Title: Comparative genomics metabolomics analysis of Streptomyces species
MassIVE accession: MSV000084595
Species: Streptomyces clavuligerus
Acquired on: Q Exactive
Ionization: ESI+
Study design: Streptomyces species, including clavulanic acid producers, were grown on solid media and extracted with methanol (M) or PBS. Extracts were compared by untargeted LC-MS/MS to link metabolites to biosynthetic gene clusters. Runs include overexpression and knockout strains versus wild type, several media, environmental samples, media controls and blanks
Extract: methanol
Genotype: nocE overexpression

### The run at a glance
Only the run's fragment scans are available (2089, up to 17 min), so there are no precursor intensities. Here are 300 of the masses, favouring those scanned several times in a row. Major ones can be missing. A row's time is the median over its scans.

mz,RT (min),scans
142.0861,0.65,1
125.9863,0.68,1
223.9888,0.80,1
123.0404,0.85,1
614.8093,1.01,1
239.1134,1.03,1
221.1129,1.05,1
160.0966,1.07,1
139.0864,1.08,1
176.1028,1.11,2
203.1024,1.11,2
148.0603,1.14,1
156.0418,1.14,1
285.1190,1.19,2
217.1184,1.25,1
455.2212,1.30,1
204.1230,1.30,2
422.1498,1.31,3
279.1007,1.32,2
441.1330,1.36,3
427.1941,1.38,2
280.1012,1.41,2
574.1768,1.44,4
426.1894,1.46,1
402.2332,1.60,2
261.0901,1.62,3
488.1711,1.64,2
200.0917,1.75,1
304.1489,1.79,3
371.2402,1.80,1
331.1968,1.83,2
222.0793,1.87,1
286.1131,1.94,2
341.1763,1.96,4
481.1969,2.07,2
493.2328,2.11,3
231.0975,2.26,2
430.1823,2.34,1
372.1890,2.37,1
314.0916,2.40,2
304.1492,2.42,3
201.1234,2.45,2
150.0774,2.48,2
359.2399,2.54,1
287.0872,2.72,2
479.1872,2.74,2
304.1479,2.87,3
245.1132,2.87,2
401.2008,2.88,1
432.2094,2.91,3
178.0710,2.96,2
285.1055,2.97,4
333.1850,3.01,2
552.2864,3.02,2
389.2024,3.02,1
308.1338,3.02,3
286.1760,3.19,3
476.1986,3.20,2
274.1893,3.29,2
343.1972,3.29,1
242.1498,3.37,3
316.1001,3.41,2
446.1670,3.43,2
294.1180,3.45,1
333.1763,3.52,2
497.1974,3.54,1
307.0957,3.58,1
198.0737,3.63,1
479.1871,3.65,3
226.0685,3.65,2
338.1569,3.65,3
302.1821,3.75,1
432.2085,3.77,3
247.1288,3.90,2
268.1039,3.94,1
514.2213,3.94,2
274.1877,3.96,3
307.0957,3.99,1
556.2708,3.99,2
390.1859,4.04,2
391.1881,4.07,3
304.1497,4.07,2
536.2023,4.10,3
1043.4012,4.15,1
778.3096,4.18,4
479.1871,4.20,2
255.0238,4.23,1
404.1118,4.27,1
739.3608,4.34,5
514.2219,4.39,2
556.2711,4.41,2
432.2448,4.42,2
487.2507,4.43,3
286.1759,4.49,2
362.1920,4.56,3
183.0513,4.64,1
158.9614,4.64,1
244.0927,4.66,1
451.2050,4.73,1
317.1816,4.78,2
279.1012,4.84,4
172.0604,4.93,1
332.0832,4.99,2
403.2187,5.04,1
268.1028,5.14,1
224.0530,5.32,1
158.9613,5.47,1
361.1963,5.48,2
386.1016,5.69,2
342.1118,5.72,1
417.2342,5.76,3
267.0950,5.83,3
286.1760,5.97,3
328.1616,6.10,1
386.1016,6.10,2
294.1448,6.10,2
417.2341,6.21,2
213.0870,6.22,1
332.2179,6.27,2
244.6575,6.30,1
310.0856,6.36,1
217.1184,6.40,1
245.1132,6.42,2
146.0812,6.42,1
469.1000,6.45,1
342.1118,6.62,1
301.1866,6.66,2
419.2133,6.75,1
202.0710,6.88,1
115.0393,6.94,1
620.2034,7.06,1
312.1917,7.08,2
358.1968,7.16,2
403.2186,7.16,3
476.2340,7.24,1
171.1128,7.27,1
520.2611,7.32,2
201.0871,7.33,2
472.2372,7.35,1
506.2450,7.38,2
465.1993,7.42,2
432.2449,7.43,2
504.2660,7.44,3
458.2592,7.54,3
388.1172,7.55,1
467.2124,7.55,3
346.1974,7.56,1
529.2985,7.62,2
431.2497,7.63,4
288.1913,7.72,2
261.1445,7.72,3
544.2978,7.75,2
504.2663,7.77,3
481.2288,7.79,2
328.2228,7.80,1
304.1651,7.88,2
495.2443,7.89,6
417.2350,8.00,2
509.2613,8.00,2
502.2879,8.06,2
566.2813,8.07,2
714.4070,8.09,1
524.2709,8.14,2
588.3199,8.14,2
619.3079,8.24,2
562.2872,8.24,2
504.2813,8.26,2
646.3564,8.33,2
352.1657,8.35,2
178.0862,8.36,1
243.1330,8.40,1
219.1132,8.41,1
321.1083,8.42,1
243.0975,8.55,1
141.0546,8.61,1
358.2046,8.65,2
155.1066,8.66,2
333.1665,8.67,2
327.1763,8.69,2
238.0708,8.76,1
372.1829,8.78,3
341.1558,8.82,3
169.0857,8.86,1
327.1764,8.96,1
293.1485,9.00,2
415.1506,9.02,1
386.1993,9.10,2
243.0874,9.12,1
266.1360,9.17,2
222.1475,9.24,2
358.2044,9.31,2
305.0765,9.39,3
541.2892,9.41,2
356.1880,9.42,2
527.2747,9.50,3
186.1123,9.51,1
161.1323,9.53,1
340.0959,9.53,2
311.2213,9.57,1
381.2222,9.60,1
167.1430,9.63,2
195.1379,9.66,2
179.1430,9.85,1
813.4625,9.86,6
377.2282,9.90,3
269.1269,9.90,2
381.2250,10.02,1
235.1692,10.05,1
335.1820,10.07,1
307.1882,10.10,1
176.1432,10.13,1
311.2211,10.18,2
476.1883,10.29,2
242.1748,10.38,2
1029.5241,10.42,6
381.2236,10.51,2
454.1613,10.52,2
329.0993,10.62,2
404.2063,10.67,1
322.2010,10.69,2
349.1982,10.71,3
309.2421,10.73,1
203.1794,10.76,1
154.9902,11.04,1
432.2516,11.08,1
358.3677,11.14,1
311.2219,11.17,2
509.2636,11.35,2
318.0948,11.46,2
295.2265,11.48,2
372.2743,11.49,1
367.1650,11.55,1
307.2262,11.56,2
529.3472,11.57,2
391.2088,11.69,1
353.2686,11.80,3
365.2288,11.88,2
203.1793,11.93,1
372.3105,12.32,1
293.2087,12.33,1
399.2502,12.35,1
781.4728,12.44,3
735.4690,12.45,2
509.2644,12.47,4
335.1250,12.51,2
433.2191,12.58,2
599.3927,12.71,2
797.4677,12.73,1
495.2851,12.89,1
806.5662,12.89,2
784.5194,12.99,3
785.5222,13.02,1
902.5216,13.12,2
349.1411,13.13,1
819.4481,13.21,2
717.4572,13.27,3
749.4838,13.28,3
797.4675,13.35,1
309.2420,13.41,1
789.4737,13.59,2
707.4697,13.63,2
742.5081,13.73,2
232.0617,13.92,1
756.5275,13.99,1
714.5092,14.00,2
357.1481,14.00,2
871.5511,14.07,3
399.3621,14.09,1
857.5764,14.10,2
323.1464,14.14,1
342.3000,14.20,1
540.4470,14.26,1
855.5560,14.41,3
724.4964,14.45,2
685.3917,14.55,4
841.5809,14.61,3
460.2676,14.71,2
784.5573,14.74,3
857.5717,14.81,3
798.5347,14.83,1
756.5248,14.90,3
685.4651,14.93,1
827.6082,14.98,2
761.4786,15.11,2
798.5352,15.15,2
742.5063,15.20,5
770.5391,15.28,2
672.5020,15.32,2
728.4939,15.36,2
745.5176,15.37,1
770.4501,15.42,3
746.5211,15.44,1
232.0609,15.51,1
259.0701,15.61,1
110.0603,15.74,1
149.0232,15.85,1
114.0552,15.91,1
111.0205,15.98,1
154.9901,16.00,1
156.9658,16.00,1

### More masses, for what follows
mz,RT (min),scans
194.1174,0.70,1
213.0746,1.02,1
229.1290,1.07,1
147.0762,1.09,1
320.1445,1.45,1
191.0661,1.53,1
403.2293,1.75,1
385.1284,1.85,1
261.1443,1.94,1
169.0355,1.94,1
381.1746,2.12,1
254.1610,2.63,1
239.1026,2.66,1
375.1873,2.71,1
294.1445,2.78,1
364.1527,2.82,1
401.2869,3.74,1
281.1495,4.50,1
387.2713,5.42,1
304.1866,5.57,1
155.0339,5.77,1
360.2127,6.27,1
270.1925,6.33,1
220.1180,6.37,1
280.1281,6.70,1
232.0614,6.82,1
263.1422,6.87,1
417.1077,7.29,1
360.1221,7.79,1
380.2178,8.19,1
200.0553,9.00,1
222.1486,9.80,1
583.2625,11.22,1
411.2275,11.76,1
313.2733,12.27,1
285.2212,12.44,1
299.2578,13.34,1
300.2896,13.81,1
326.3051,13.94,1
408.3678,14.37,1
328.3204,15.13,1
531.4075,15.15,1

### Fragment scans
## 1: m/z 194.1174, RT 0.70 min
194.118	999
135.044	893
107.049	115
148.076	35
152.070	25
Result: Tentatively (4-carboxyphenyl)methyl-trimethylazanium, C[N+](C)(C)Cc1ccc(C(=O)O)cc1 or a related isomer (C11H16NO2, [M]+). Estimated probability 0.52.
Peaks: 194.118 C11H16NO2+ precursor; 135.044 C8H7O2+; 107.049 C7H7O+
Possible structures for C11H16NO2 [M]+ (probability): (4-carboxyphenyl)methyl-trimethylazanium, C[N+](C)(C)Cc1ccc(C(=O)O)cc1 0.34; (3-carboxyphenyl)methyl-trimethylazanium, C[N+](C)(C)Cc1cccc(C(=O)O)c1 0.06; none of these 0.60

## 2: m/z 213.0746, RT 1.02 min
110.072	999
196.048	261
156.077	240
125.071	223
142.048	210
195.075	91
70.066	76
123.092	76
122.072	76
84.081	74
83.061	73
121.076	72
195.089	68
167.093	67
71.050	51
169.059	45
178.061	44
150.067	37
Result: Tentatively Arginine, NC(N)=NCCCC(N)C(=O)O (C6H14N4O2, [M+K]+). This ion alone may not settle the call. Estimated probability 0.61.
Peaks: 196.048 C6H11KN3O2+; 156.077 C6H10N3O2+; 125.071 C6H9N2O+; 122.072 C6H8N3+; 110.072 C5H8N3+; 84.081 C5H10N+; 83.061 C4H7N2+; 71.050 C4H7O+; 70.066 C4H8N+

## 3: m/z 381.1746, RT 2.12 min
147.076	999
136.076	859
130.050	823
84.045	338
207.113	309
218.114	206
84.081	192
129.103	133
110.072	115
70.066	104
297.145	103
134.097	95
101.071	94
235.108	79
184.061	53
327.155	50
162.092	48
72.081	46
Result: Tentatively Tyr-Ala-Gln, CC(NC(=O)C(N)Cc1ccc(O)cc1)C(=O)NC(CCC(N)=O)C(=O)O or a related isomer (C17H24N4O6, [M+H]+). Estimated probability 0.59.
Peaks: 327.155 C15H23N2O6+; 297.145 C14H21N2O5+; 235.108 C12H15N2O3+; 218.114 C8H16N3O4+; 207.113 C11H15N2O2+; 184.061 C8H10NO4+; 162.092 C10H12NO+; 147.076 C5H11N2O3+; 136.076 C8H10NO+; 134.097 C9H12N+; 130.050 C5H8NO3+; 129.103 C6H13N2O+; 110.072 C5H8N3+; 101.071 C4H9N2O+; 84.081 C5H10N+; 84.045 C4H6NO+; 72.081 C4H10N+; 70.066 C4H8N+

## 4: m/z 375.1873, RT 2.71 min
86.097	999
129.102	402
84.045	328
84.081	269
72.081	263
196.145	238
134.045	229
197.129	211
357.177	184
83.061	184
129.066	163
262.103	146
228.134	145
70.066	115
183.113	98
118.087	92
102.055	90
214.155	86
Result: Tentatively Ile-Asp-Gln, CCC(C)C(N)C(=O)NC(CC(=O)O)C(=O)NC(CCC(N)=O)C(=O)O or a related isomer (C15H26N4O7, [M+H]+). Estimated probability 0.50.
Peaks: 357.177 C15H25N4O6+; 262.103 C9H16N3O6+; 228.134 C10H18N3O3+; 214.155 C10H20N3O2+; 197.129 C10H17N2O2+; 196.145 C10H18N3O+; 183.113 C9H15N2O2+; 134.045 C4H8NO4+; 129.102 C6H13N2O+; 129.066 C5H9N2O2+; 118.087 C5H12NO2+; 102.055 C4H8NO2+; 86.097 C5H12N+; 84.081 C5H10N+; 84.045 C4H6NO+; 83.061 C4H7N2+; 72.081 C4H10N+; 70.066 C4H8N+

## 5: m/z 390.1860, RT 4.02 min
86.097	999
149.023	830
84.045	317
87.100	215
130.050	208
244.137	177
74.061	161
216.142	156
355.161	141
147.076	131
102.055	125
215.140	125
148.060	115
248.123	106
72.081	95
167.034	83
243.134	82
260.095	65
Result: Tentatively Glu-Leu-Glu, CC(C)CC(NC(=O)C(N)CCC(=O)O)C(=O)NC(CCC(=O)O)C(=O)O or a related isomer (C16H27N3O8, [M+H]+). Estimated probability 0.54. Likely class: Polypeptides. This scan alone may not settle the call.
Peaks: 243.134 C11H19N2O4+; 215.140 C10H19N2O3+; 167.034 C8H7O4+; 149.023 C8H5O3+; 148.060 C5H10NO4+; 147.076 C5H11N2O3+; 130.050 C5H8NO3+; 102.055 C4H8NO2+; 86.097 C5H12N+; 84.045 C4H6NO+; 74.061 C3H8NO+; 72.081 C4H10N+

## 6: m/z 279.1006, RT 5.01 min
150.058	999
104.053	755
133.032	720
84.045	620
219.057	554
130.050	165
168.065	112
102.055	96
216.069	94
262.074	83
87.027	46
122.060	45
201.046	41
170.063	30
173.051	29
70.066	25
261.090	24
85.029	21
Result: C10H18N2O5S, seen as [M+H]+. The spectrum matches gamma-Glutamylmethionine, CSCCC(NC(=O)CCC(N)C(=O)O)C(=O)O (MSI level 2).
Peaks: 262.074 C10H16NO5S+; 261.090 C10H17N2O4S+; 216.069 C9H14NO3S+; 170.063 C8H12NOS+; 168.065 C8H10NO3+; 150.058 C5H12NO2S+ (*NC(CCSC)C(=O)O); 133.032 C5H9O2S+ (*C(CCSC)C(=O)O); 130.050 C5H8NO3+ (*C(=O)CCC(N)C(=O)O); 122.060 C7H8NO+; 104.053 C4H10NS+; 102.055 C4H8NO2+ (*CCC(N)C(=O)O); 87.027 C4H7S+; 85.029 C4H5O2+; 84.045 C4H6NO+

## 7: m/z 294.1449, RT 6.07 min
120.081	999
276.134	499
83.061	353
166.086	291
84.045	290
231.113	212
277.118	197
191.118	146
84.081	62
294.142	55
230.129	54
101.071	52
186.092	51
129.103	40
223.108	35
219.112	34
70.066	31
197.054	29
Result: Tentatively Gln-Phe, NC(=O)CCC(N)C(=O)NC(Cc1ccccc1)C(=O)O or a related isomer (C14H19N3O4, [M+H]+). Estimated probability 0.69. Likely class: Carboxylic acids and derivatives.
Peaks: 294.142 C14H20N3O4+ precursor; 277.118 C14H17N2O4+; 276.134 C14H18N3O3+; 231.113 C13H15N2O2+; 230.129 C13H16N3O+; 191.118 C11H15N2O+; 186.092 C12H12NO+; 166.086 C9H12NO2+; 120.081 C8H10N+; 101.071 C4H9N2O+; 84.081 C5H10N+; 84.045 C4H6NO+; 83.061 C4H7N2+

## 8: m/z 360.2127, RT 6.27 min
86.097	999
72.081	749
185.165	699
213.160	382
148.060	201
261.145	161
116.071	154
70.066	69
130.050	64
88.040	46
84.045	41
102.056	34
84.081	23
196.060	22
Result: Tentatively Ile-Val-Glu, CCC(C)C(N)C(=O)NC(C(=O)NC(CCC(=O)O)C(=O)O)C(C)C or a related isomer (C16H29N3O6, [M+H]+). Estimated probability 0.52. Likely class: Polypeptides.
Peaks: 261.145 C11H21N2O5+; 213.160 C11H21N2O2+; 185.165 C10H21N2O+; 148.060 C5H10NO4+; 130.050 C5H8NO3+; 116.071 C5H10NO2+; 88.040 C3H6NO2+; 86.097 C5H12N+; 84.045 C4H6NO+; 72.081 C4H10N+; 70.066 C4H8N+
Possible structures for C16H29N3O6 [M+H]+ (probability): Ile-Val-Glu, CCC(C)C(N)C(=O)NC(C(=O)NC(CCC(=O)O)C(=O)O)C(C)C 0.29; Leu-Val-Glu, CC(C)CC(N)C(=O)NC(C(=O)NC(CCC(=O)O)C(=O)O)C(C)C 0.06; Val-Ile-Glu, CCC(C)C(NC(=O)C(N)C(C)C)C(=O)NC(CCC(=O)O)C(=O)O 0.04; none of these 0.61

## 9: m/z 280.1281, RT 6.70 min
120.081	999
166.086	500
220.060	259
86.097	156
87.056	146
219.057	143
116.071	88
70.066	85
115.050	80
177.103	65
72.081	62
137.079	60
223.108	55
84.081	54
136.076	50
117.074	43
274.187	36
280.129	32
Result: Likely Gly-Gly-Phe, NCC(=O)NCC(=O)NC(Cc1ccccc1)C(=O)O or a close isomer (C13H17N3O4, [M+H]+). Estimated probability 0.71. Likely class: Carboxylic acids and derivatives.
Peaks: 280.129 C13H18N3O4+ precursor; 223.108 C11H15N2O3+; 220.060 C11H10NO4+; 177.103 C10H13N2O+; 166.086 C9H12NO2+; 136.076 C8H10NO+; 120.081 C8H10N+; 116.071 C5H10NO2+; 115.050 C4H7N2O2+; 87.056 C3H7N2O+; 86.097 C5H12N+; 84.081 C5H10N+; 72.081 C4H10N+; 70.066 C4H8N+

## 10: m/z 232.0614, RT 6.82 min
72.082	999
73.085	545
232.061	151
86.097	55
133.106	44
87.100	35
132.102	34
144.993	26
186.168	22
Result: Likely 3[N-Morpholino]propane sulfonic acid, O=S(=O)(O)CCCN1CCOCC1 (C7H15NO4S, [M+Na]+). This scan alone may not settle the call. Estimated probability 0.81.
Peaks: 232.061 C7H15NNaO4S+ precursor; 86.097 C5H12N+; 72.082 C4H10N+
Possible structures for C7H15NO4S [M+Na]+ (probability): 3[N-Morpholino]propane sulfonic acid, O=S(=O)(O)CCCN1CCOCC1 0.81; none of these 0.19

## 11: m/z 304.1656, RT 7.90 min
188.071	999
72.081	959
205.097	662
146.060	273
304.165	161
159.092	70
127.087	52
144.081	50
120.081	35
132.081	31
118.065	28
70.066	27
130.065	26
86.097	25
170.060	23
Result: C16H21N3O3, seen as [M+H]+. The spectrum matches Val-trp, CC(C)C(N)C(=O)NC(Cc1c[nH]c2ccccc12)C(=O)O (MSI level 2). Belongs to Organic acids and derivatives > Carboxylic acids and derivatives.
Peaks: 304.165 C16H22N3O3+ precursor; 205.097 C11H13N2O2+ (*NC(Cc1c[nH]c2ccccc12)C(=O)O); 188.071 C11H10NO2+ (*C(Cc1c[nH]c2ccccc12)C(=O)O); 170.060 C11H8NO+; 159.092 C10H11N2+ tryptophan immonium; 146.060 C9H8NO+; 144.081 C10H10N+; 132.081 C9H10N+ (*Cc1c[nH]c2ccccc12); 130.065 C9H8N+ indolylmethyl (quinolinium); 127.087 C6H11N2O+; 120.081 C8H10N+; 86.097 C5H12N+; 72.081 C4H10N+ valine immonium; 70.066 C4H8N+

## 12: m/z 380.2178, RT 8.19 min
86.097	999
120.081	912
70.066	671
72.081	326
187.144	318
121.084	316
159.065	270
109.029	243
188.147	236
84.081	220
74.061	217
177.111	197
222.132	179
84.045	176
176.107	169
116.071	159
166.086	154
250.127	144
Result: Tentatively Leu-Thr-Phe, CC(C)CC(N)C(=O)NC(C(=O)NC(Cc1ccccc1)C(=O)O)C(C)O or a related isomer (C19H29N3O5, [M+H]+). Estimated probability 0.51.
Peaks: 187.144 C9H19N2O2+; 176.107 C11H14NO+; 166.086 C9H12NO2+; 159.065 C7H11O4+; 120.081 C8H10N+; 116.071 C5H10NO2+; 109.029 C6H5O2+; 86.097 C5H12N+; 84.081 C5H10N+; 84.045 C4H6NO+; 74.061 C3H8NO+; 72.081 C4H10N+; 70.066 C4H8N+

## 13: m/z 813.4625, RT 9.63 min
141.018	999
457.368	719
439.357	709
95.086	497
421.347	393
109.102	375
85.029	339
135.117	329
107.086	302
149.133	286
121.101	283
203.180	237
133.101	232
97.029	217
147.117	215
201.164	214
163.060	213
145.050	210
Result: Tentatively Kudzusaponin SA1, CC1(C)CC2C3=CCC4C5(C)CCC(OC6OC(C(=O)O)C(O)C(O)C6OC6OC(CO)C(O)C(O)C6O)C(C)(CO)C5CCC4(C)C3(C)CCC2(C)C(O)C1O or a related isomer (C42H68O15, [M+H]+). Estimated probability 0.52.
Peaks: 457.368 C30H49O3+; 439.357 C30H47O2+; 421.347 C30H45O+; 203.180 C15H23+; 201.164 C15H21+; 163.060 C6H11O5+; 149.133 C11H17+; 147.117 C11H15+; 145.050 C6H9O4+; 141.018 C6H5O4+; 135.117 C10H15+; 133.101 C10H13+; 121.101 C9H13+; 109.102 C8H13+; 107.086 C8H11+; 97.029 C5H5O2+; 95.086 C7H11+; 85.029 C4H5O2+
Possible structures for C42H68O15 [M+H]+ (probability): Kudzusaponin SA1, CC1(C)CC2C3=CCC4C5(C)CCC(OC6OC(C(=O)O)C(O)C(O)C6OC6OC(CO)C(O)C(O)C6O)C(C)(CO)C5CCC4(C)C3(C)CCC2(C)C(O)C1O 0.09; CC1(CO)CCC2(CO)C(O)CC3(C)C(=CCC4C5(C)CCC(OC6OC(C(=O)O)C(O)C(OC7OC(CO)C(O)C(O)C7O)C6O)C(C)(C)C5CCC43C)C2C1 0.05; none of these 0.86

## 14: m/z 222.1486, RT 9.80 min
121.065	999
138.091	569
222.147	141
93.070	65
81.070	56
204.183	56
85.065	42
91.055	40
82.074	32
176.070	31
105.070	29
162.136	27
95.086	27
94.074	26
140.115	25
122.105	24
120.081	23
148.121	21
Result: Tentative: C5:0 Tyramine (C13H19NO2, [M+H]+), c1(CCNC(=O)CCCC)ccc(O)cc1, or a close isomer.
Peaks: 222.147 C13H20NO2+ precursor; 138.091 C8H12NO+; 121.065 C8H9O+; 93.070 C7H9+; 91.055 C7H7+; 85.065 C5H9O+

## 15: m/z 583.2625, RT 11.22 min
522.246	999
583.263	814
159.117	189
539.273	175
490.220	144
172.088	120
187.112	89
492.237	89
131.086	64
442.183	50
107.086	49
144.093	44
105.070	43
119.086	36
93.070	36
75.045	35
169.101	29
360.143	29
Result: C29H40N2O9, seen as [M+Na]+. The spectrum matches Geldanamycin, COc1c(O)cc2c(O)c1C=C(C)CC(OC)C(O)C(C)C=C(C)C(OC(N)=O)C(OC)C=CC=C(C)C(=O)N2 (MSI level 2).
Peaks: 583.263 C29H40N2NaO9+ precursor; 539.273 C28H40N2NaO7+; 522.246 C28H37NNaO7+; 492.237 C27H35NNaO6+; 490.220 C27H33NNaO6+; 442.183 C22H29NNaO7+; 360.143 C17H23NNaO6+; 187.112 C13H15O+; 172.088 C12H12O+•; 169.101 C13H13+; 159.117 C12H15+; 131.086 C10H11+; 119.086 C9H11+; 107.086 C8H11+; 105.070 C8H9+; 93.070 C7H9+; 75.045 C3H7O2+

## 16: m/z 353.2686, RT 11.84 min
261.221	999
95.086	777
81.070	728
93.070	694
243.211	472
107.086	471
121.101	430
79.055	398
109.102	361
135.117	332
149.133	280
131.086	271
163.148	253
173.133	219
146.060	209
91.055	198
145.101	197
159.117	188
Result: Lipid MG 18:3 (C21H36O4, [M+H]+); chains and positions are not fixed. Estimated probability 0.91.
Peaks: 261.221 C18H29O+; 243.211 C18H27+; 173.133 C13H17+; 163.148 C12H19+; 159.117 C12H15+; 149.133 C11H17+; 145.101 C11H13+; 135.117 C10H15+; 131.086 C10H11+; 121.101 C9H13+; 109.102 C8H13+; 107.086 C8H11+; 95.086 C7H11+; 93.070 C7H9+; 91.055 C7H7+; 81.070 C6H9+; 79.055 C6H7+

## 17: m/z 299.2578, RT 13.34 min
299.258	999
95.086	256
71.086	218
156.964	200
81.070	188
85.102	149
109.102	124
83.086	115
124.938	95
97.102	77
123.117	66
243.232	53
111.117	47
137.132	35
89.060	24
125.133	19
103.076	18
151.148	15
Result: A weak lead: MG 15:0, C18H36O4, [M+H-H2O]+. Estimated probability 0.55.
Peaks: 299.258 C18H35O3+ precursor; 243.232 C15H31O2+; 151.148 C11H19+; 137.132 C10H17+; 125.133 C9H17+; 123.117 C9H15+; 111.117 C8H15+; 109.102 C8H13+; 103.076 C5H11O2+; 97.102 C7H13+; 95.086 C7H11+; 85.102 C6H13+; 83.086 C6H11+; 81.070 C6H9+; 71.086 C5H11+

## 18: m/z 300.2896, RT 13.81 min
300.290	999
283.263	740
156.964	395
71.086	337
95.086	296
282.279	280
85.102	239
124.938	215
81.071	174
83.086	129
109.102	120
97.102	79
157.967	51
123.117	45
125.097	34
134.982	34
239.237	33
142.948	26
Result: Likely Palmitoylethanolamide, CCCCCCCCCCCCCCCC(=O)NCCO or a close isomer (C18H37NO2, [M+H]+). Estimated probability 0.73. Likely class: Organonitrogen compounds.
Peaks: 300.290 C18H38NO2+ precursor; 283.263 C18H35O2+; 282.279 C18H36NO+; 239.237 C16H31O+; 125.097 C8H13O+; 123.117 C9H15+; 109.102 C8H13+; 97.102 C7H13+; 95.086 C7H11+; 85.102 C6H13+; 83.086 C6H11+; 81.071 C6H9+; 71.086 C5H11+

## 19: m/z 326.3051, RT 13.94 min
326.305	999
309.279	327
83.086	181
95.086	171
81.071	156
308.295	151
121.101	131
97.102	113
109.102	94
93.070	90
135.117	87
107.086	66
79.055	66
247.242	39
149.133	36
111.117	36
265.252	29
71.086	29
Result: A weak lead: NAE 18:1, C20H39NO2, [M+H]+. Estimated probability 0.52.
Peaks: 326.305 C20H40NO2+ precursor; 309.279 C20H37O2+; 308.295 C20H38NO+; 265.252 C18H33O+; 247.242 C18H31+; 149.133 C11H17+; 135.117 C10H15+; 121.101 C9H13+; 111.117 C8H15+; 109.102 C8H13+; 107.086 C8H11+; 97.102 C7H13+; 95.086 C7H11+; 93.070 C7H9+; 83.086 C6H11+; 81.071 C6H9+; 79.055 C6H7+; 71.086 C5H11+

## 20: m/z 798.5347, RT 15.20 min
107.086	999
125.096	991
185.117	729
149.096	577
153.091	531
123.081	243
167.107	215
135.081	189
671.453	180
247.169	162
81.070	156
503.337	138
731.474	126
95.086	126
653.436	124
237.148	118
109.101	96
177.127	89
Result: Tentatively COC(=O)C(C)C1OC(CC2CC(OC)C(C)C3(O2)OC(C)(C2CCC(C)(C4OC(C5OC(O)(COC(C)=O)C(C)CC5C)CC4C)O2)CC3C)CCC1C or a related isomer (C43H72O12, [M+NH4]+). Estimated probability 0.52.
Peaks: 731.474 C42H67O10+; 671.453 C40H63O8+; 503.337 C30H47O6+; 247.169 C16H23O2+; 237.148 C14H21O3+; 185.117 C10H17O3+; 177.127 C12H17O+; 167.107 C10H15O2+; 153.091 C9H13O2+; 149.096 C10H13O+; 135.081 C9H11O+; 125.096 C8H13O+; 123.081 C8H11O+; 109.101 C8H13+; 107.086 C8H11+; 95.086 C7H11+; 81.070 C6H9+
Possible structures for C43H72O12 [M+NH4]+ (probability): COC(=O)C(C)C1OC(CC2CC(OC)C(C)C3(O2)OC(C)(C2CCC(C)(C4OC(C5OC(O)(COC(C)=O)C(C)CC5C)CC4C)O2)CC3C)CCC1C 0.27; COC1CC(CC2CCC(C)C(C(C)C(=O)O)O2)OC2(OC(C)(C3CCC(C)(C4OC(C5OC(COC(C)=O)(OC)C(C)CC5C)CC4C)O3)CC2C)C1C (in silico) 0.03; none of these 0.70

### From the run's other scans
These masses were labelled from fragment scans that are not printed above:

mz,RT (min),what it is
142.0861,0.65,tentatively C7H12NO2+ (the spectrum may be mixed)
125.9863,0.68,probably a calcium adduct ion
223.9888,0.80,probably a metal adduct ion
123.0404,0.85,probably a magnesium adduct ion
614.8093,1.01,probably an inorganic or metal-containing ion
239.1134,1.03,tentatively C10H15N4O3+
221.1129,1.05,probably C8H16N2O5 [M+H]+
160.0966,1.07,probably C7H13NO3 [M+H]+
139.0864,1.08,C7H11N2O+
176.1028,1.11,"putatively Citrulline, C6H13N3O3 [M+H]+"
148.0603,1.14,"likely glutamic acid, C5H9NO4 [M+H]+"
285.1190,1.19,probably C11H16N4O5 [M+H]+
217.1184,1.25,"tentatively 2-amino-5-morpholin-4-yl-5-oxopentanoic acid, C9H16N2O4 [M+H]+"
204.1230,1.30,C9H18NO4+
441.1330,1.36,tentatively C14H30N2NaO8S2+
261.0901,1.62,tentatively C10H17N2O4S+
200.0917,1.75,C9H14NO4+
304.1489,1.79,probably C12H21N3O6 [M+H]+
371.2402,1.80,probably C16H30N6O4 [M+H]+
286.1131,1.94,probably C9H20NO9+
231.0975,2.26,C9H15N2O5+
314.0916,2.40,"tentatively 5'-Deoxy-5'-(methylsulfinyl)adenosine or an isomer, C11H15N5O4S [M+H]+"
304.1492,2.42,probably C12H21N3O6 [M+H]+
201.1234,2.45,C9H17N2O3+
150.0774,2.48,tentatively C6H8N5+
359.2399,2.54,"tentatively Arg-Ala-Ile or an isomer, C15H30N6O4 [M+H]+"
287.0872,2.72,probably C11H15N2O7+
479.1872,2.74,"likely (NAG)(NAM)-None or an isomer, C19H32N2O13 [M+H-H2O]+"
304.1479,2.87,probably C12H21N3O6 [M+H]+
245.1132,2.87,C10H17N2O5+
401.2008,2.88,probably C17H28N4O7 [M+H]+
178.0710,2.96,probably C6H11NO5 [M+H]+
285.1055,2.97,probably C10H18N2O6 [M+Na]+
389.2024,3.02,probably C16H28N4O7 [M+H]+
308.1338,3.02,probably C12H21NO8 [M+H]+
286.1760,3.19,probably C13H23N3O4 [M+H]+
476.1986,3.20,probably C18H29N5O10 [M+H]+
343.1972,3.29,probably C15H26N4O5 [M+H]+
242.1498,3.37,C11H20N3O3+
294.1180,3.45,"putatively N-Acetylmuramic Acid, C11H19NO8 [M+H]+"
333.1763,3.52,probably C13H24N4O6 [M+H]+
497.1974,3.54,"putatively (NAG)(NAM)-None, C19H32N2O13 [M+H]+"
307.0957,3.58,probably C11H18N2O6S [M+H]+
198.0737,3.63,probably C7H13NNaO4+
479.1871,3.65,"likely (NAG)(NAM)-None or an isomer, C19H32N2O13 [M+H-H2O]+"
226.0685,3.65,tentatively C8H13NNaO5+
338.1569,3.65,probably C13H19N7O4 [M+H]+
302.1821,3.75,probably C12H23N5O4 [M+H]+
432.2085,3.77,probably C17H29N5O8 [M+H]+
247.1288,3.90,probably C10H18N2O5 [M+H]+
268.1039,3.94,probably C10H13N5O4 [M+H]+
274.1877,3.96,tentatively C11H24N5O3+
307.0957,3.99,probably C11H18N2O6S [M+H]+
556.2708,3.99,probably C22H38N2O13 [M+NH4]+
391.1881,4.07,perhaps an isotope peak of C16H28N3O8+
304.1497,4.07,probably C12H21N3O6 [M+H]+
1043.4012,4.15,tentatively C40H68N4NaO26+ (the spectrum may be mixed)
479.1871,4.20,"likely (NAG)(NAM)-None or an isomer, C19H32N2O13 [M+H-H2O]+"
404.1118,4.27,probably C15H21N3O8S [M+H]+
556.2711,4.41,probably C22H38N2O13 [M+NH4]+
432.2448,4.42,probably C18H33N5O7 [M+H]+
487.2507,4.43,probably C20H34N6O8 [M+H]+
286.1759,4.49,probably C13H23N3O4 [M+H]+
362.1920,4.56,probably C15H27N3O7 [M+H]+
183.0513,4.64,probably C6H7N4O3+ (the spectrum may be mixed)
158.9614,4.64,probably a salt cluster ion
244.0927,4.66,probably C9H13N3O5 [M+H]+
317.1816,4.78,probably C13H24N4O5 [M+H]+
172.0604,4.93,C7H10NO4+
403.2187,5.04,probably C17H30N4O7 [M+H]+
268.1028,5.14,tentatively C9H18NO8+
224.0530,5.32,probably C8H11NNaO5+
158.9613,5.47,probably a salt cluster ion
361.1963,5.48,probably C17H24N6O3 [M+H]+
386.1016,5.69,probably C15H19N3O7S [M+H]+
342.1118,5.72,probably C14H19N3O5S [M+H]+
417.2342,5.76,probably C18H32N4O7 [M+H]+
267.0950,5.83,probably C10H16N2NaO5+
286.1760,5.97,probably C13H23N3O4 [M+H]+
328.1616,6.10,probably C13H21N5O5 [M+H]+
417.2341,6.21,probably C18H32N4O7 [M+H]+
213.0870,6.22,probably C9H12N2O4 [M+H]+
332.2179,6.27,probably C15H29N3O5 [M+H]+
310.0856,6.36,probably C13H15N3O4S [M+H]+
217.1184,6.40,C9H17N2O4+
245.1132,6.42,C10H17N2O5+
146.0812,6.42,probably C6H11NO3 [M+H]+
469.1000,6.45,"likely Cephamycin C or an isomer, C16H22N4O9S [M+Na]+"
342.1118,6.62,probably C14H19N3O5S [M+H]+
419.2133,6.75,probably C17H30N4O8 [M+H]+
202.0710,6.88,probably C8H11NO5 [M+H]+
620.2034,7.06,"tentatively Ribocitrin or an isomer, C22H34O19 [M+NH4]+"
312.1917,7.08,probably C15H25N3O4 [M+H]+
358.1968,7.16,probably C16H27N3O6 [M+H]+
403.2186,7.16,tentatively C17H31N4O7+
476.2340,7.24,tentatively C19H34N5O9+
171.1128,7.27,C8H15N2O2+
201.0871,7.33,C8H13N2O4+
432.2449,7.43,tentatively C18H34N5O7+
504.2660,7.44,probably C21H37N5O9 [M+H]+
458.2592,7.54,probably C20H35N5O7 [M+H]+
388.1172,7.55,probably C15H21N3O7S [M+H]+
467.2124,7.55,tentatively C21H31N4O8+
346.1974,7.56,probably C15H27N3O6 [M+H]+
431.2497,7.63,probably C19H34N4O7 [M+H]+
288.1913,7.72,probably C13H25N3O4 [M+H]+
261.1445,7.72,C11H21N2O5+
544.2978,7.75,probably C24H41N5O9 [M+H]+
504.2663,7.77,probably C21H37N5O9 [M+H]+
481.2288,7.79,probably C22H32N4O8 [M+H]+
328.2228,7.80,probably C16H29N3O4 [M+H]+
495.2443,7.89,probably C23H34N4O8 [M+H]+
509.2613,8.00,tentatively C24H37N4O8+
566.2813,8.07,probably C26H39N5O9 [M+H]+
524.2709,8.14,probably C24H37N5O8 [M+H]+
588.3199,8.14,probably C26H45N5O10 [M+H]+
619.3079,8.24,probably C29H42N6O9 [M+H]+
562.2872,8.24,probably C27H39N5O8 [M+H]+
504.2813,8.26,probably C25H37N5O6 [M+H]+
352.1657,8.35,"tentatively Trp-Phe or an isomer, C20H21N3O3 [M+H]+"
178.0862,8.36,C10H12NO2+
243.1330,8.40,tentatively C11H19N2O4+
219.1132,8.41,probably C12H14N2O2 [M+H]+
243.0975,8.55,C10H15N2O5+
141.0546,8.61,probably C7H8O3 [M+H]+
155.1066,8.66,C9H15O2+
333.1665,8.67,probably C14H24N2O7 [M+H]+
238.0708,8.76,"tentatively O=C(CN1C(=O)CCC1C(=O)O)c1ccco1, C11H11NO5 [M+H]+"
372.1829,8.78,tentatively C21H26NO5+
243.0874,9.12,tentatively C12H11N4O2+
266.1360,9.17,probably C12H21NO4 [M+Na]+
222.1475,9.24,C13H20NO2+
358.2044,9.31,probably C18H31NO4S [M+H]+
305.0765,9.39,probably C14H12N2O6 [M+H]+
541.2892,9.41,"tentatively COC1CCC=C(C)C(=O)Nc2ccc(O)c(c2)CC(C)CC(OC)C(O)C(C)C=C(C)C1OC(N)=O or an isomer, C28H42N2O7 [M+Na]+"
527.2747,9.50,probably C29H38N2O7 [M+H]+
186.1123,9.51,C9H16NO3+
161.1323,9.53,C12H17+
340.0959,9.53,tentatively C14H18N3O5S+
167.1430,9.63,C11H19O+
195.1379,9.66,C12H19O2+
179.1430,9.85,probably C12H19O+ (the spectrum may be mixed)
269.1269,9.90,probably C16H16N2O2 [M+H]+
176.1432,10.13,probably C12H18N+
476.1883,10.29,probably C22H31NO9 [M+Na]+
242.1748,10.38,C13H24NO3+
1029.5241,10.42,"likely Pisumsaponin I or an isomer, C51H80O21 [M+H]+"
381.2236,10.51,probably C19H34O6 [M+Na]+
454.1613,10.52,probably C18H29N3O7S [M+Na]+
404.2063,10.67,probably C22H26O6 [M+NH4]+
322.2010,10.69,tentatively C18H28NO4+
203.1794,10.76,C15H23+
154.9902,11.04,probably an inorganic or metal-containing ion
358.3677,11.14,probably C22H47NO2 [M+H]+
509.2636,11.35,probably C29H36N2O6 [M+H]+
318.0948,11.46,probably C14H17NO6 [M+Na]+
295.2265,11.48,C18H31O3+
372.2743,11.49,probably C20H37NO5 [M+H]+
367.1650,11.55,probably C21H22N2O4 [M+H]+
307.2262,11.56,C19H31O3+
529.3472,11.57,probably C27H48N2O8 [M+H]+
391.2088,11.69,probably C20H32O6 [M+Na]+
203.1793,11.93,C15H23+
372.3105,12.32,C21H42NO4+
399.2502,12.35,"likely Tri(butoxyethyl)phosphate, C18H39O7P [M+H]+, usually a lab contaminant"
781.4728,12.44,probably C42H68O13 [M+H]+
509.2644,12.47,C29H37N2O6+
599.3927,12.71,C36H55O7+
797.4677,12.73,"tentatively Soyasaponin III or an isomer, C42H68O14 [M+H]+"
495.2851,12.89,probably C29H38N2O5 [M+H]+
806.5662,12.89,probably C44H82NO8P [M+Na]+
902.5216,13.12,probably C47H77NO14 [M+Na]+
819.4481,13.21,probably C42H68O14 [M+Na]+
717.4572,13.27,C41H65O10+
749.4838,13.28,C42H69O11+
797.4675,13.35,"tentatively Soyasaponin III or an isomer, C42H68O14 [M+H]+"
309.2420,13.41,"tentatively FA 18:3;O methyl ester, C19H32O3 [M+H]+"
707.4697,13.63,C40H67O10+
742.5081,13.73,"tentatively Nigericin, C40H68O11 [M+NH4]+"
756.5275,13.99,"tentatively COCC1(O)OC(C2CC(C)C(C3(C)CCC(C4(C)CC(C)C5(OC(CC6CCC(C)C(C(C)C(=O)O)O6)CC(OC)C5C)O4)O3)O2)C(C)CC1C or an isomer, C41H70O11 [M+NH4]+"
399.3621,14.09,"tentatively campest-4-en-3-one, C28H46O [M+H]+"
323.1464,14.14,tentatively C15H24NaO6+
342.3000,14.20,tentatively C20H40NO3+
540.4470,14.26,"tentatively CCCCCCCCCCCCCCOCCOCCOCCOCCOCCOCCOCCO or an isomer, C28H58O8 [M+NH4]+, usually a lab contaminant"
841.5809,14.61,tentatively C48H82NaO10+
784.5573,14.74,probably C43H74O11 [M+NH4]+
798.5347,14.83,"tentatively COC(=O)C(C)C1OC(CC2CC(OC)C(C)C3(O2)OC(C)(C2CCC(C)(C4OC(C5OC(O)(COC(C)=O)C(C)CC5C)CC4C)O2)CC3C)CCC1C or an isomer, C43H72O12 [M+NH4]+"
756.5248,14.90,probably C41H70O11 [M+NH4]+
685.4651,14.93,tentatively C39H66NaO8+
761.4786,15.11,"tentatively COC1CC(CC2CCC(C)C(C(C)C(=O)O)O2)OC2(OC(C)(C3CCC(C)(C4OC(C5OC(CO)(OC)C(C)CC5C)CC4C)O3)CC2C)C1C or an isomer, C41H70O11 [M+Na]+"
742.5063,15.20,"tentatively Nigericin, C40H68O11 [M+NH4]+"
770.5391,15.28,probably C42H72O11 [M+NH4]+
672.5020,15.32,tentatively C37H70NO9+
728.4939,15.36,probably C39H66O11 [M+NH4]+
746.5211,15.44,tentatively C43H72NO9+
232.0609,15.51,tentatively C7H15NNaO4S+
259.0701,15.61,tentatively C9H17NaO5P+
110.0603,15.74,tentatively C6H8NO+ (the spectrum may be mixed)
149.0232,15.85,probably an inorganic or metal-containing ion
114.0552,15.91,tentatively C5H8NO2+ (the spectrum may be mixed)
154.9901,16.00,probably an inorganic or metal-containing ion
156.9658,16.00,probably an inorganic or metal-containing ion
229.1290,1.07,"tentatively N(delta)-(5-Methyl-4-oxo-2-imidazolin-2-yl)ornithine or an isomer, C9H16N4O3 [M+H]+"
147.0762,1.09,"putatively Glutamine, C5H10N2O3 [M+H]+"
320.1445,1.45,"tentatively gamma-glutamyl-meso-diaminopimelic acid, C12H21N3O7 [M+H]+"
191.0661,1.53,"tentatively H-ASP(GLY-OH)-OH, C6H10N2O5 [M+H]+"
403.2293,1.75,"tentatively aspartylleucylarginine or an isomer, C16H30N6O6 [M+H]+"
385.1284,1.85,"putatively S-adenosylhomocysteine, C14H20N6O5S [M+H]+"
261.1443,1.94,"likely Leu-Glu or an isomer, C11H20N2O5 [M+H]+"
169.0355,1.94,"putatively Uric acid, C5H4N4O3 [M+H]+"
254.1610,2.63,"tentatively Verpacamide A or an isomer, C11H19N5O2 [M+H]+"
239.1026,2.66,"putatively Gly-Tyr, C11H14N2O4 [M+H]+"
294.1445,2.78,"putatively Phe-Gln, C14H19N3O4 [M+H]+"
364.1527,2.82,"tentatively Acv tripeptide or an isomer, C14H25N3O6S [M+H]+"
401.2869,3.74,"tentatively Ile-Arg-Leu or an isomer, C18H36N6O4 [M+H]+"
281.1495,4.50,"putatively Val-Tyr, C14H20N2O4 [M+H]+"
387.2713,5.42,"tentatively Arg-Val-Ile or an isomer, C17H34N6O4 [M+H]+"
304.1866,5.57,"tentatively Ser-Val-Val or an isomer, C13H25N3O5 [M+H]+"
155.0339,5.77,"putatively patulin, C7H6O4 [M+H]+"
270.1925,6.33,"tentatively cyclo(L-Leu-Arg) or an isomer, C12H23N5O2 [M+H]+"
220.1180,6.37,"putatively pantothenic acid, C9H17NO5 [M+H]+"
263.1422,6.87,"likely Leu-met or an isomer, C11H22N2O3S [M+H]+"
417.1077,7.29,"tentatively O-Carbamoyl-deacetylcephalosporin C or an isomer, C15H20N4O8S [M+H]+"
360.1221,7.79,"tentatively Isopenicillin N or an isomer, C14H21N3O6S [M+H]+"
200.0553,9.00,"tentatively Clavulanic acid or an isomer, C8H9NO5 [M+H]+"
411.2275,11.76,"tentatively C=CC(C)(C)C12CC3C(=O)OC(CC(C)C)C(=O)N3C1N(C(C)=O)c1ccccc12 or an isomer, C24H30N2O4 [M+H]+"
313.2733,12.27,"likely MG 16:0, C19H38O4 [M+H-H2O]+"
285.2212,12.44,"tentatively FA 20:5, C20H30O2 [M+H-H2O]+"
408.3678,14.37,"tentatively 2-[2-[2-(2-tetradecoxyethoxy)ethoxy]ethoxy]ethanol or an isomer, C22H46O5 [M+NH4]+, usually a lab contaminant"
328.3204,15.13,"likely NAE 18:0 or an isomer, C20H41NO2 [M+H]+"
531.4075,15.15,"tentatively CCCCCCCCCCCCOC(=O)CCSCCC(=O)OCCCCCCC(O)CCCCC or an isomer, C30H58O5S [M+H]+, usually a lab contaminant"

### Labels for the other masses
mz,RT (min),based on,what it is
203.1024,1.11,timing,probably [M+H-H2O]+ of the molecule that gives 221.1129 (C8H16N2O5)
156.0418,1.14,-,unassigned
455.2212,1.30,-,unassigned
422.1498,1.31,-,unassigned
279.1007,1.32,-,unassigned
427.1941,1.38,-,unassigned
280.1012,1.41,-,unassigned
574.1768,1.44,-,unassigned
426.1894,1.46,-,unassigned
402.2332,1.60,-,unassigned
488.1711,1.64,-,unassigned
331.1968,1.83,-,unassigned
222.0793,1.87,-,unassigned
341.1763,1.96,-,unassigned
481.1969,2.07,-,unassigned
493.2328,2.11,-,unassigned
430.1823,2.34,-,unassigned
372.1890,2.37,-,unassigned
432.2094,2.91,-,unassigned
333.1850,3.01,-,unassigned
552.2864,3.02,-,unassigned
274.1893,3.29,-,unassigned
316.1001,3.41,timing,probably [M+Na]+ of the molecule that gives 294.1180 (putatively N-Acetylmuramic Acid)
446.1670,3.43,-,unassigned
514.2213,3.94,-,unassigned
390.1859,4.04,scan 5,"tentatively Glu-Leu-Glu or an isomer, C16H27N3O8 [M+H]+"
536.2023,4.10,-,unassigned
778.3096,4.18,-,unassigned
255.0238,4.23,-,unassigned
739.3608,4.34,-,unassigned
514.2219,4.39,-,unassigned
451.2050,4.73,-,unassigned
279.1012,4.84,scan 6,"putatively gamma-Glutamylmethionine, C10H18N2O5S [M+H]+"
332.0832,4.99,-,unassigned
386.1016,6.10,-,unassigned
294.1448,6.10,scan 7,"tentatively Gln-Phe or an isomer, C14H19N3O4 [M+H]+"
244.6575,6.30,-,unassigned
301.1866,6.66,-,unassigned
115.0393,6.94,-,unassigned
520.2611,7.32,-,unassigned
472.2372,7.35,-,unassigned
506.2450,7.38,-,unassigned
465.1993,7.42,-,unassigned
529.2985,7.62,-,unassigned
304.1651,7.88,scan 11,"putatively Val-trp, C16H21N3O3 [M+H]+"
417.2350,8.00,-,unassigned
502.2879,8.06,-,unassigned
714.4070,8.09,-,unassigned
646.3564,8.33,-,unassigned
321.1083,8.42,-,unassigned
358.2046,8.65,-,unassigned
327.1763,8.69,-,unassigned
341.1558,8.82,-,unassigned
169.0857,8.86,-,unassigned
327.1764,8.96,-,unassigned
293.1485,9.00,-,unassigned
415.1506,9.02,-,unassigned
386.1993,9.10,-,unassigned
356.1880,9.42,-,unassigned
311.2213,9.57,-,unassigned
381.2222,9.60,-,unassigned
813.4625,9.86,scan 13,"tentatively Kudzusaponin SA1 or an isomer, C42H68O15 [M+H]+"
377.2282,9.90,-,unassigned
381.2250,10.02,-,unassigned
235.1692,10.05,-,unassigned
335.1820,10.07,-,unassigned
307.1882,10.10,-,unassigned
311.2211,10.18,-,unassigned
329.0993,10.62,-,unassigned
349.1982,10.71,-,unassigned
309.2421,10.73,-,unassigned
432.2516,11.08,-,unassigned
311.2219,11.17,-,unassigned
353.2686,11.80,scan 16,"MG 18:3, C21H36O4 [M+H]+"
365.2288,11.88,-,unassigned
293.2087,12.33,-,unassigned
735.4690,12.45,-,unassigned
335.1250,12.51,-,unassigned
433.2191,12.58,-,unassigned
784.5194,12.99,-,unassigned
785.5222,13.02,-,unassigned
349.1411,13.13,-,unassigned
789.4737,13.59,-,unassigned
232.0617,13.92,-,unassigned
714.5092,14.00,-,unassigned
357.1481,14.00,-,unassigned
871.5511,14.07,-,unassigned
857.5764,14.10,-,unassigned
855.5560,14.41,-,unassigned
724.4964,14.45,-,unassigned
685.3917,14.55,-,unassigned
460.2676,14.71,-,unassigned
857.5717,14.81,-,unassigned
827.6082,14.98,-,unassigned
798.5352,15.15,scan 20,"tentatively COC(=O)C(C)C1OC(CC2CC(OC)C(C)C3(O2)OC(C)(C2CCC(C)(C4OC(C5OC(O)(COC(C)=O)C(C)CC5C)CC4C)O2)CC3C)CCC1C or an isomer, C43H72O12 [M+NH4]+"
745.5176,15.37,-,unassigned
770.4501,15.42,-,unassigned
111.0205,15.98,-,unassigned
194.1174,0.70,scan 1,"tentatively (4-carboxyphenyl)methyl-trimethylazanium or an isomer, C11H16NO2 [M]+, usually a lab contaminant"
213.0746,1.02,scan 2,"tentatively Arginine, C6H14N4O2 [M+K]+"
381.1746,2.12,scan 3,"tentatively Tyr-Ala-Gln or an isomer, C17H24N4O6 [M+H]+"
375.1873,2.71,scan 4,"tentatively Ile-Asp-Gln or an isomer, C15H26N4O7 [M+H]+"
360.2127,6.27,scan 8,"tentatively Ile-Val-Glu or an isomer, C16H29N3O6 [M+H]+"
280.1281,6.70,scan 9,"likely Gly-Gly-Phe or an isomer, C13H17N3O4 [M+H]+"
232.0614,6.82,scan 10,"likely 3[N-Morpholino]propane sulfonic acid, C7H15NO4S [M+Na]+, usually a lab contaminant"
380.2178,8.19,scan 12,"tentatively Leu-Thr-Phe or an isomer, C19H29N3O5 [M+H]+"
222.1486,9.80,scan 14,"tentatively C5:0 Tyramine or an isomer, C13H19NO2 [M+H]+"
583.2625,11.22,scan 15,"putatively Geldanamycin, C29H40N2O9 [M+Na]+"
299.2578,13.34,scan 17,"tentatively MG 15:0, C18H36O4 [M+H-H2O]+"
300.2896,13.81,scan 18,"likely Palmitoylethanolamide or an isomer, C18H37NO2 [M+H]+"
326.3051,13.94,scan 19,"tentatively NAE 18:1, C20H39NO2 [M+H]+"

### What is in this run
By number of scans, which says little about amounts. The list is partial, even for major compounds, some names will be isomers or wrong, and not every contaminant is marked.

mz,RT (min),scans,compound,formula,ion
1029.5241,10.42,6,likely Pisumsaponin I or an isomer,C51H80O21,[M+H]+
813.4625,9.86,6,tentatively Kudzusaponin SA1 or an isomer,C42H68O15,[M+H]+
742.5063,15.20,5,tentatively Nigericin,C40H68O11,[M+NH4]+
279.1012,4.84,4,putatively gamma-Glutamylmethionine,C10H18N2O5S,[M+H]+
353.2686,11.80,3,MG 18:3,C21H36O4,[M+H]+
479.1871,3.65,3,likely (NAG)(NAM)-None or an isomer,C19H32N2O13,[M+H-H2O]+
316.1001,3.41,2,putatively N-Acetylmuramic Acid,C11H19NO8,probably [M+Na]+
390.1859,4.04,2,tentatively Glu-Leu-Glu or an isomer,C16H27N3O8,[M+H]+
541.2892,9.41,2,tentatively COC1CCC=C(C)C(=O)Nc2ccc(O)c(c2)CC(C)CC(OC)C(O)C(C)C=C(C)C1OC(N)=O or an isomer,C28H42N2O7,[M+Na]+
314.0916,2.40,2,tentatively 5'-Deoxy-5'-(methylsulfinyl)adenosine or an isomer,C11H15N5O4S,[M+H]+
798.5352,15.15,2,tentatively COC(=O)C(C)C1OC(CC2CC(OC)C(C)C3(O2)OC(C)(C2CCC(C)(C4OC(C5OC(O)(COC(C)=O)C(C)CC5C)CC4C)O2)CC3C)CCC1C or an isomer,C43H72O12,[M+NH4]+
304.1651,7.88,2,putatively Val-trp,C16H21N3O3,[M+H]+
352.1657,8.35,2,tentatively Trp-Phe or an isomer,C20H21N3O3,[M+H]+
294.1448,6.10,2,tentatively Gln-Phe or an isomer,C14H19N3O4,[M+H]+
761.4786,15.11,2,tentatively COC1CC(CC2CCC(C)C(C(C)C(=O)O)O2)OC2(OC(C)(C3CCC(C)(C4OC(C5OC(CO)(OC)C(C)CC5C)CC4C)O3)CC2C)C1C or an isomer,C41H70O11,[M+Na]+
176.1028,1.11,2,putatively Citrulline,C6H13N3O3,[M+H]+
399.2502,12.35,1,"likely Tri(butoxyethyl)phosphate, usually a lab contaminant",C18H39O7P,[M+H]+
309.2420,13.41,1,tentatively FA 18:3;O methyl ester,C19H32O3,[M+H]+
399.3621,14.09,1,tentatively campest-4-en-3-one,C28H46O,[M+H]+
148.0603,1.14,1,likely glutamic acid,C5H9NO4,[M+H]+
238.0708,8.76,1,tentatively O=C(CN1C(=O)CCC1C(=O)O)c1ccco1,C11H11NO5,[M+H]+
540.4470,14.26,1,"tentatively CCCCCCCCCCCCCCOCCOCCOCCOCCOCCOCCOCCO or an isomer, usually a lab contaminant",C28H58O8,[M+NH4]+
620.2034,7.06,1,tentatively Ribocitrin or an isomer,C22H34O19,[M+NH4]+
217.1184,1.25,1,tentatively 2-amino-5-morpholin-4-yl-5-oxopentanoic acid,C9H16N2O4,[M+H]+
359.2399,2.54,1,tentatively Arg-Ala-Ile or an isomer,C15H30N6O4,[M+H]+
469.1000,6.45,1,likely Cephamycin C or an isomer,C16H22N4O9S,[M+Na]+
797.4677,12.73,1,tentatively Soyasaponin III or an isomer,C42H68O14,[M+H]+
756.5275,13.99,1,tentatively COCC1(O)OC(C2CC(C)C(C3(C)CCC(C4(C)CC(C)C5(OC(CC6CCC(C)C(C(C)C(=O)O)O6)CC(OC)C5C)O4)O3)O2)C(C)CC1C or an isomer,C41H70O11,[M+NH4]+
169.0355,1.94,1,putatively Uric acid,C5H4N4O3,[M+H]+
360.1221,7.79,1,tentatively Isopenicillin N or an isomer,C14H21N3O6S,[M+H]+
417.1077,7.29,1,tentatively O-Carbamoyl-deacetylcephalosporin C or an isomer,C15H20N4O8S,[M+H]+
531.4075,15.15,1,"tentatively CCCCCCCCCCCCOC(=O)CCSCCC(=O)OCCCCCCC(O)CCCCC or an isomer, usually a lab contaminant",C30H58O5S,[M+H]+
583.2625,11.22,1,putatively Geldanamycin,C29H40N2O9,[M+Na]+
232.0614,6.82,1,"likely 3[N-Morpholino]propane sulfonic acid, usually a lab contaminant",C7H15NO4S,[M+Na]+
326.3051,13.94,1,tentatively NAE 18:1,C20H39NO2,[M+H]+
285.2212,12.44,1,tentatively FA 20:5,C20H30O2,[M+H-H2O]+
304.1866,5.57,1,tentatively Ser-Val-Val or an isomer,C13H25N3O5,[M+H]+
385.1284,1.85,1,putatively S-adenosylhomocysteine,C14H20N6O5S,[M+H]+
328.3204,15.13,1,likely NAE 18:0 or an isomer,C20H41NO2,[M+H]+
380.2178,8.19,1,tentatively Leu-Thr-Phe or an isomer,C19H29N3O5,[M+H]+
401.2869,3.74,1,tentatively Ile-Arg-Leu or an isomer,C18H36N6O4,[M+H]+
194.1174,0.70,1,"tentatively (4-carboxyphenyl)methyl-trimethylazanium or an isomer, usually a lab contaminant",C11H16NO2,[M]+
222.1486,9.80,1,tentatively C5:0 Tyramine or an isomer,C13H19NO2,[M+H]+
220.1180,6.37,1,putatively pantothenic acid,C9H17NO5,[M+H]+
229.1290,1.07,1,tentatively N(delta)-(5-Methyl-4-oxo-2-imidazolin-2-yl)ornithine or an isomer,C9H16N4O3,[M+H]+
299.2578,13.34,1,tentatively MG 15:0,C18H36O4,[M+H-H2O]+
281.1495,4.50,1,putatively Val-Tyr,C14H20N2O4,[M+H]+
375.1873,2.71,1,tentatively Ile-Asp-Gln or an isomer,C15H26N4O7,[M+H]+
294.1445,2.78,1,putatively Phe-Gln,C14H19N3O4,[M+H]+
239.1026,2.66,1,putatively Gly-Tyr,C11H14N2O4,[M+H]+
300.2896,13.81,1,likely Palmitoylethanolamide or an isomer,C18H37NO2,[M+H]+
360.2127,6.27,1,tentatively Ile-Val-Glu or an isomer,C16H29N3O6,[M+H]+
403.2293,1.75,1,tentatively aspartylleucylarginine or an isomer,C16H30N6O6,[M+H]+
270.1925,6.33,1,tentatively cyclo(L-Leu-Arg) or an isomer,C12H23N5O2,[M+H]+
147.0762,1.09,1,putatively Glutamine,C5H10N2O3,[M+H]+
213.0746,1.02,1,tentatively Arginine,C6H14N4O2,[M+K]+
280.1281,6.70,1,likely Gly-Gly-Phe or an isomer,C13H17N3O4,[M+H]+
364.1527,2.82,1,tentatively Acv tripeptide or an isomer,C14H25N3O6S,[M+H]+
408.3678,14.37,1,"tentatively 2-[2-[2-(2-tetradecoxyethoxy)ethoxy]ethoxy]ethanol or an isomer, usually a lab contaminant",C22H46O5,[M+NH4]+
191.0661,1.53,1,tentatively H-ASP(GLY-OH)-OH,C6H10N2O5,[M+H]+
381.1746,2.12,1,tentatively Tyr-Ala-Gln or an isomer,C17H24N4O6,[M+H]+
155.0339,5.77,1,putatively patulin,C7H6O4,[M+H]+
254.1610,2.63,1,tentatively Verpacamide A or an isomer,C11H19N5O2,[M+H]+
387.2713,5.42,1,tentatively Arg-Val-Ile or an isomer,C17H34N6O4,[M+H]+
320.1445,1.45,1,tentatively gamma-glutamyl-meso-diaminopimelic acid,C12H21N3O7,[M+H]+
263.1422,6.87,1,likely Leu-met or an isomer,C11H22N2O3S,[M+H]+
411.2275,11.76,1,tentatively C=CC(C)(C)C12CC3C(=O)OC(CC(C)C)C(=O)N3C1N(C(C)=O)c1ccccc12 or an isomer,C24H30N2O4,[M+H]+
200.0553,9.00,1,tentatively Clavulanic acid or an isomer,C8H9NO5,[M+H]+
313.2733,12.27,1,likely MG 16:0,C19H38O4,[M+H-H2O]+
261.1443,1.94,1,likely Leu-Glu or an isomer,C11H20N2O5,[M+H]+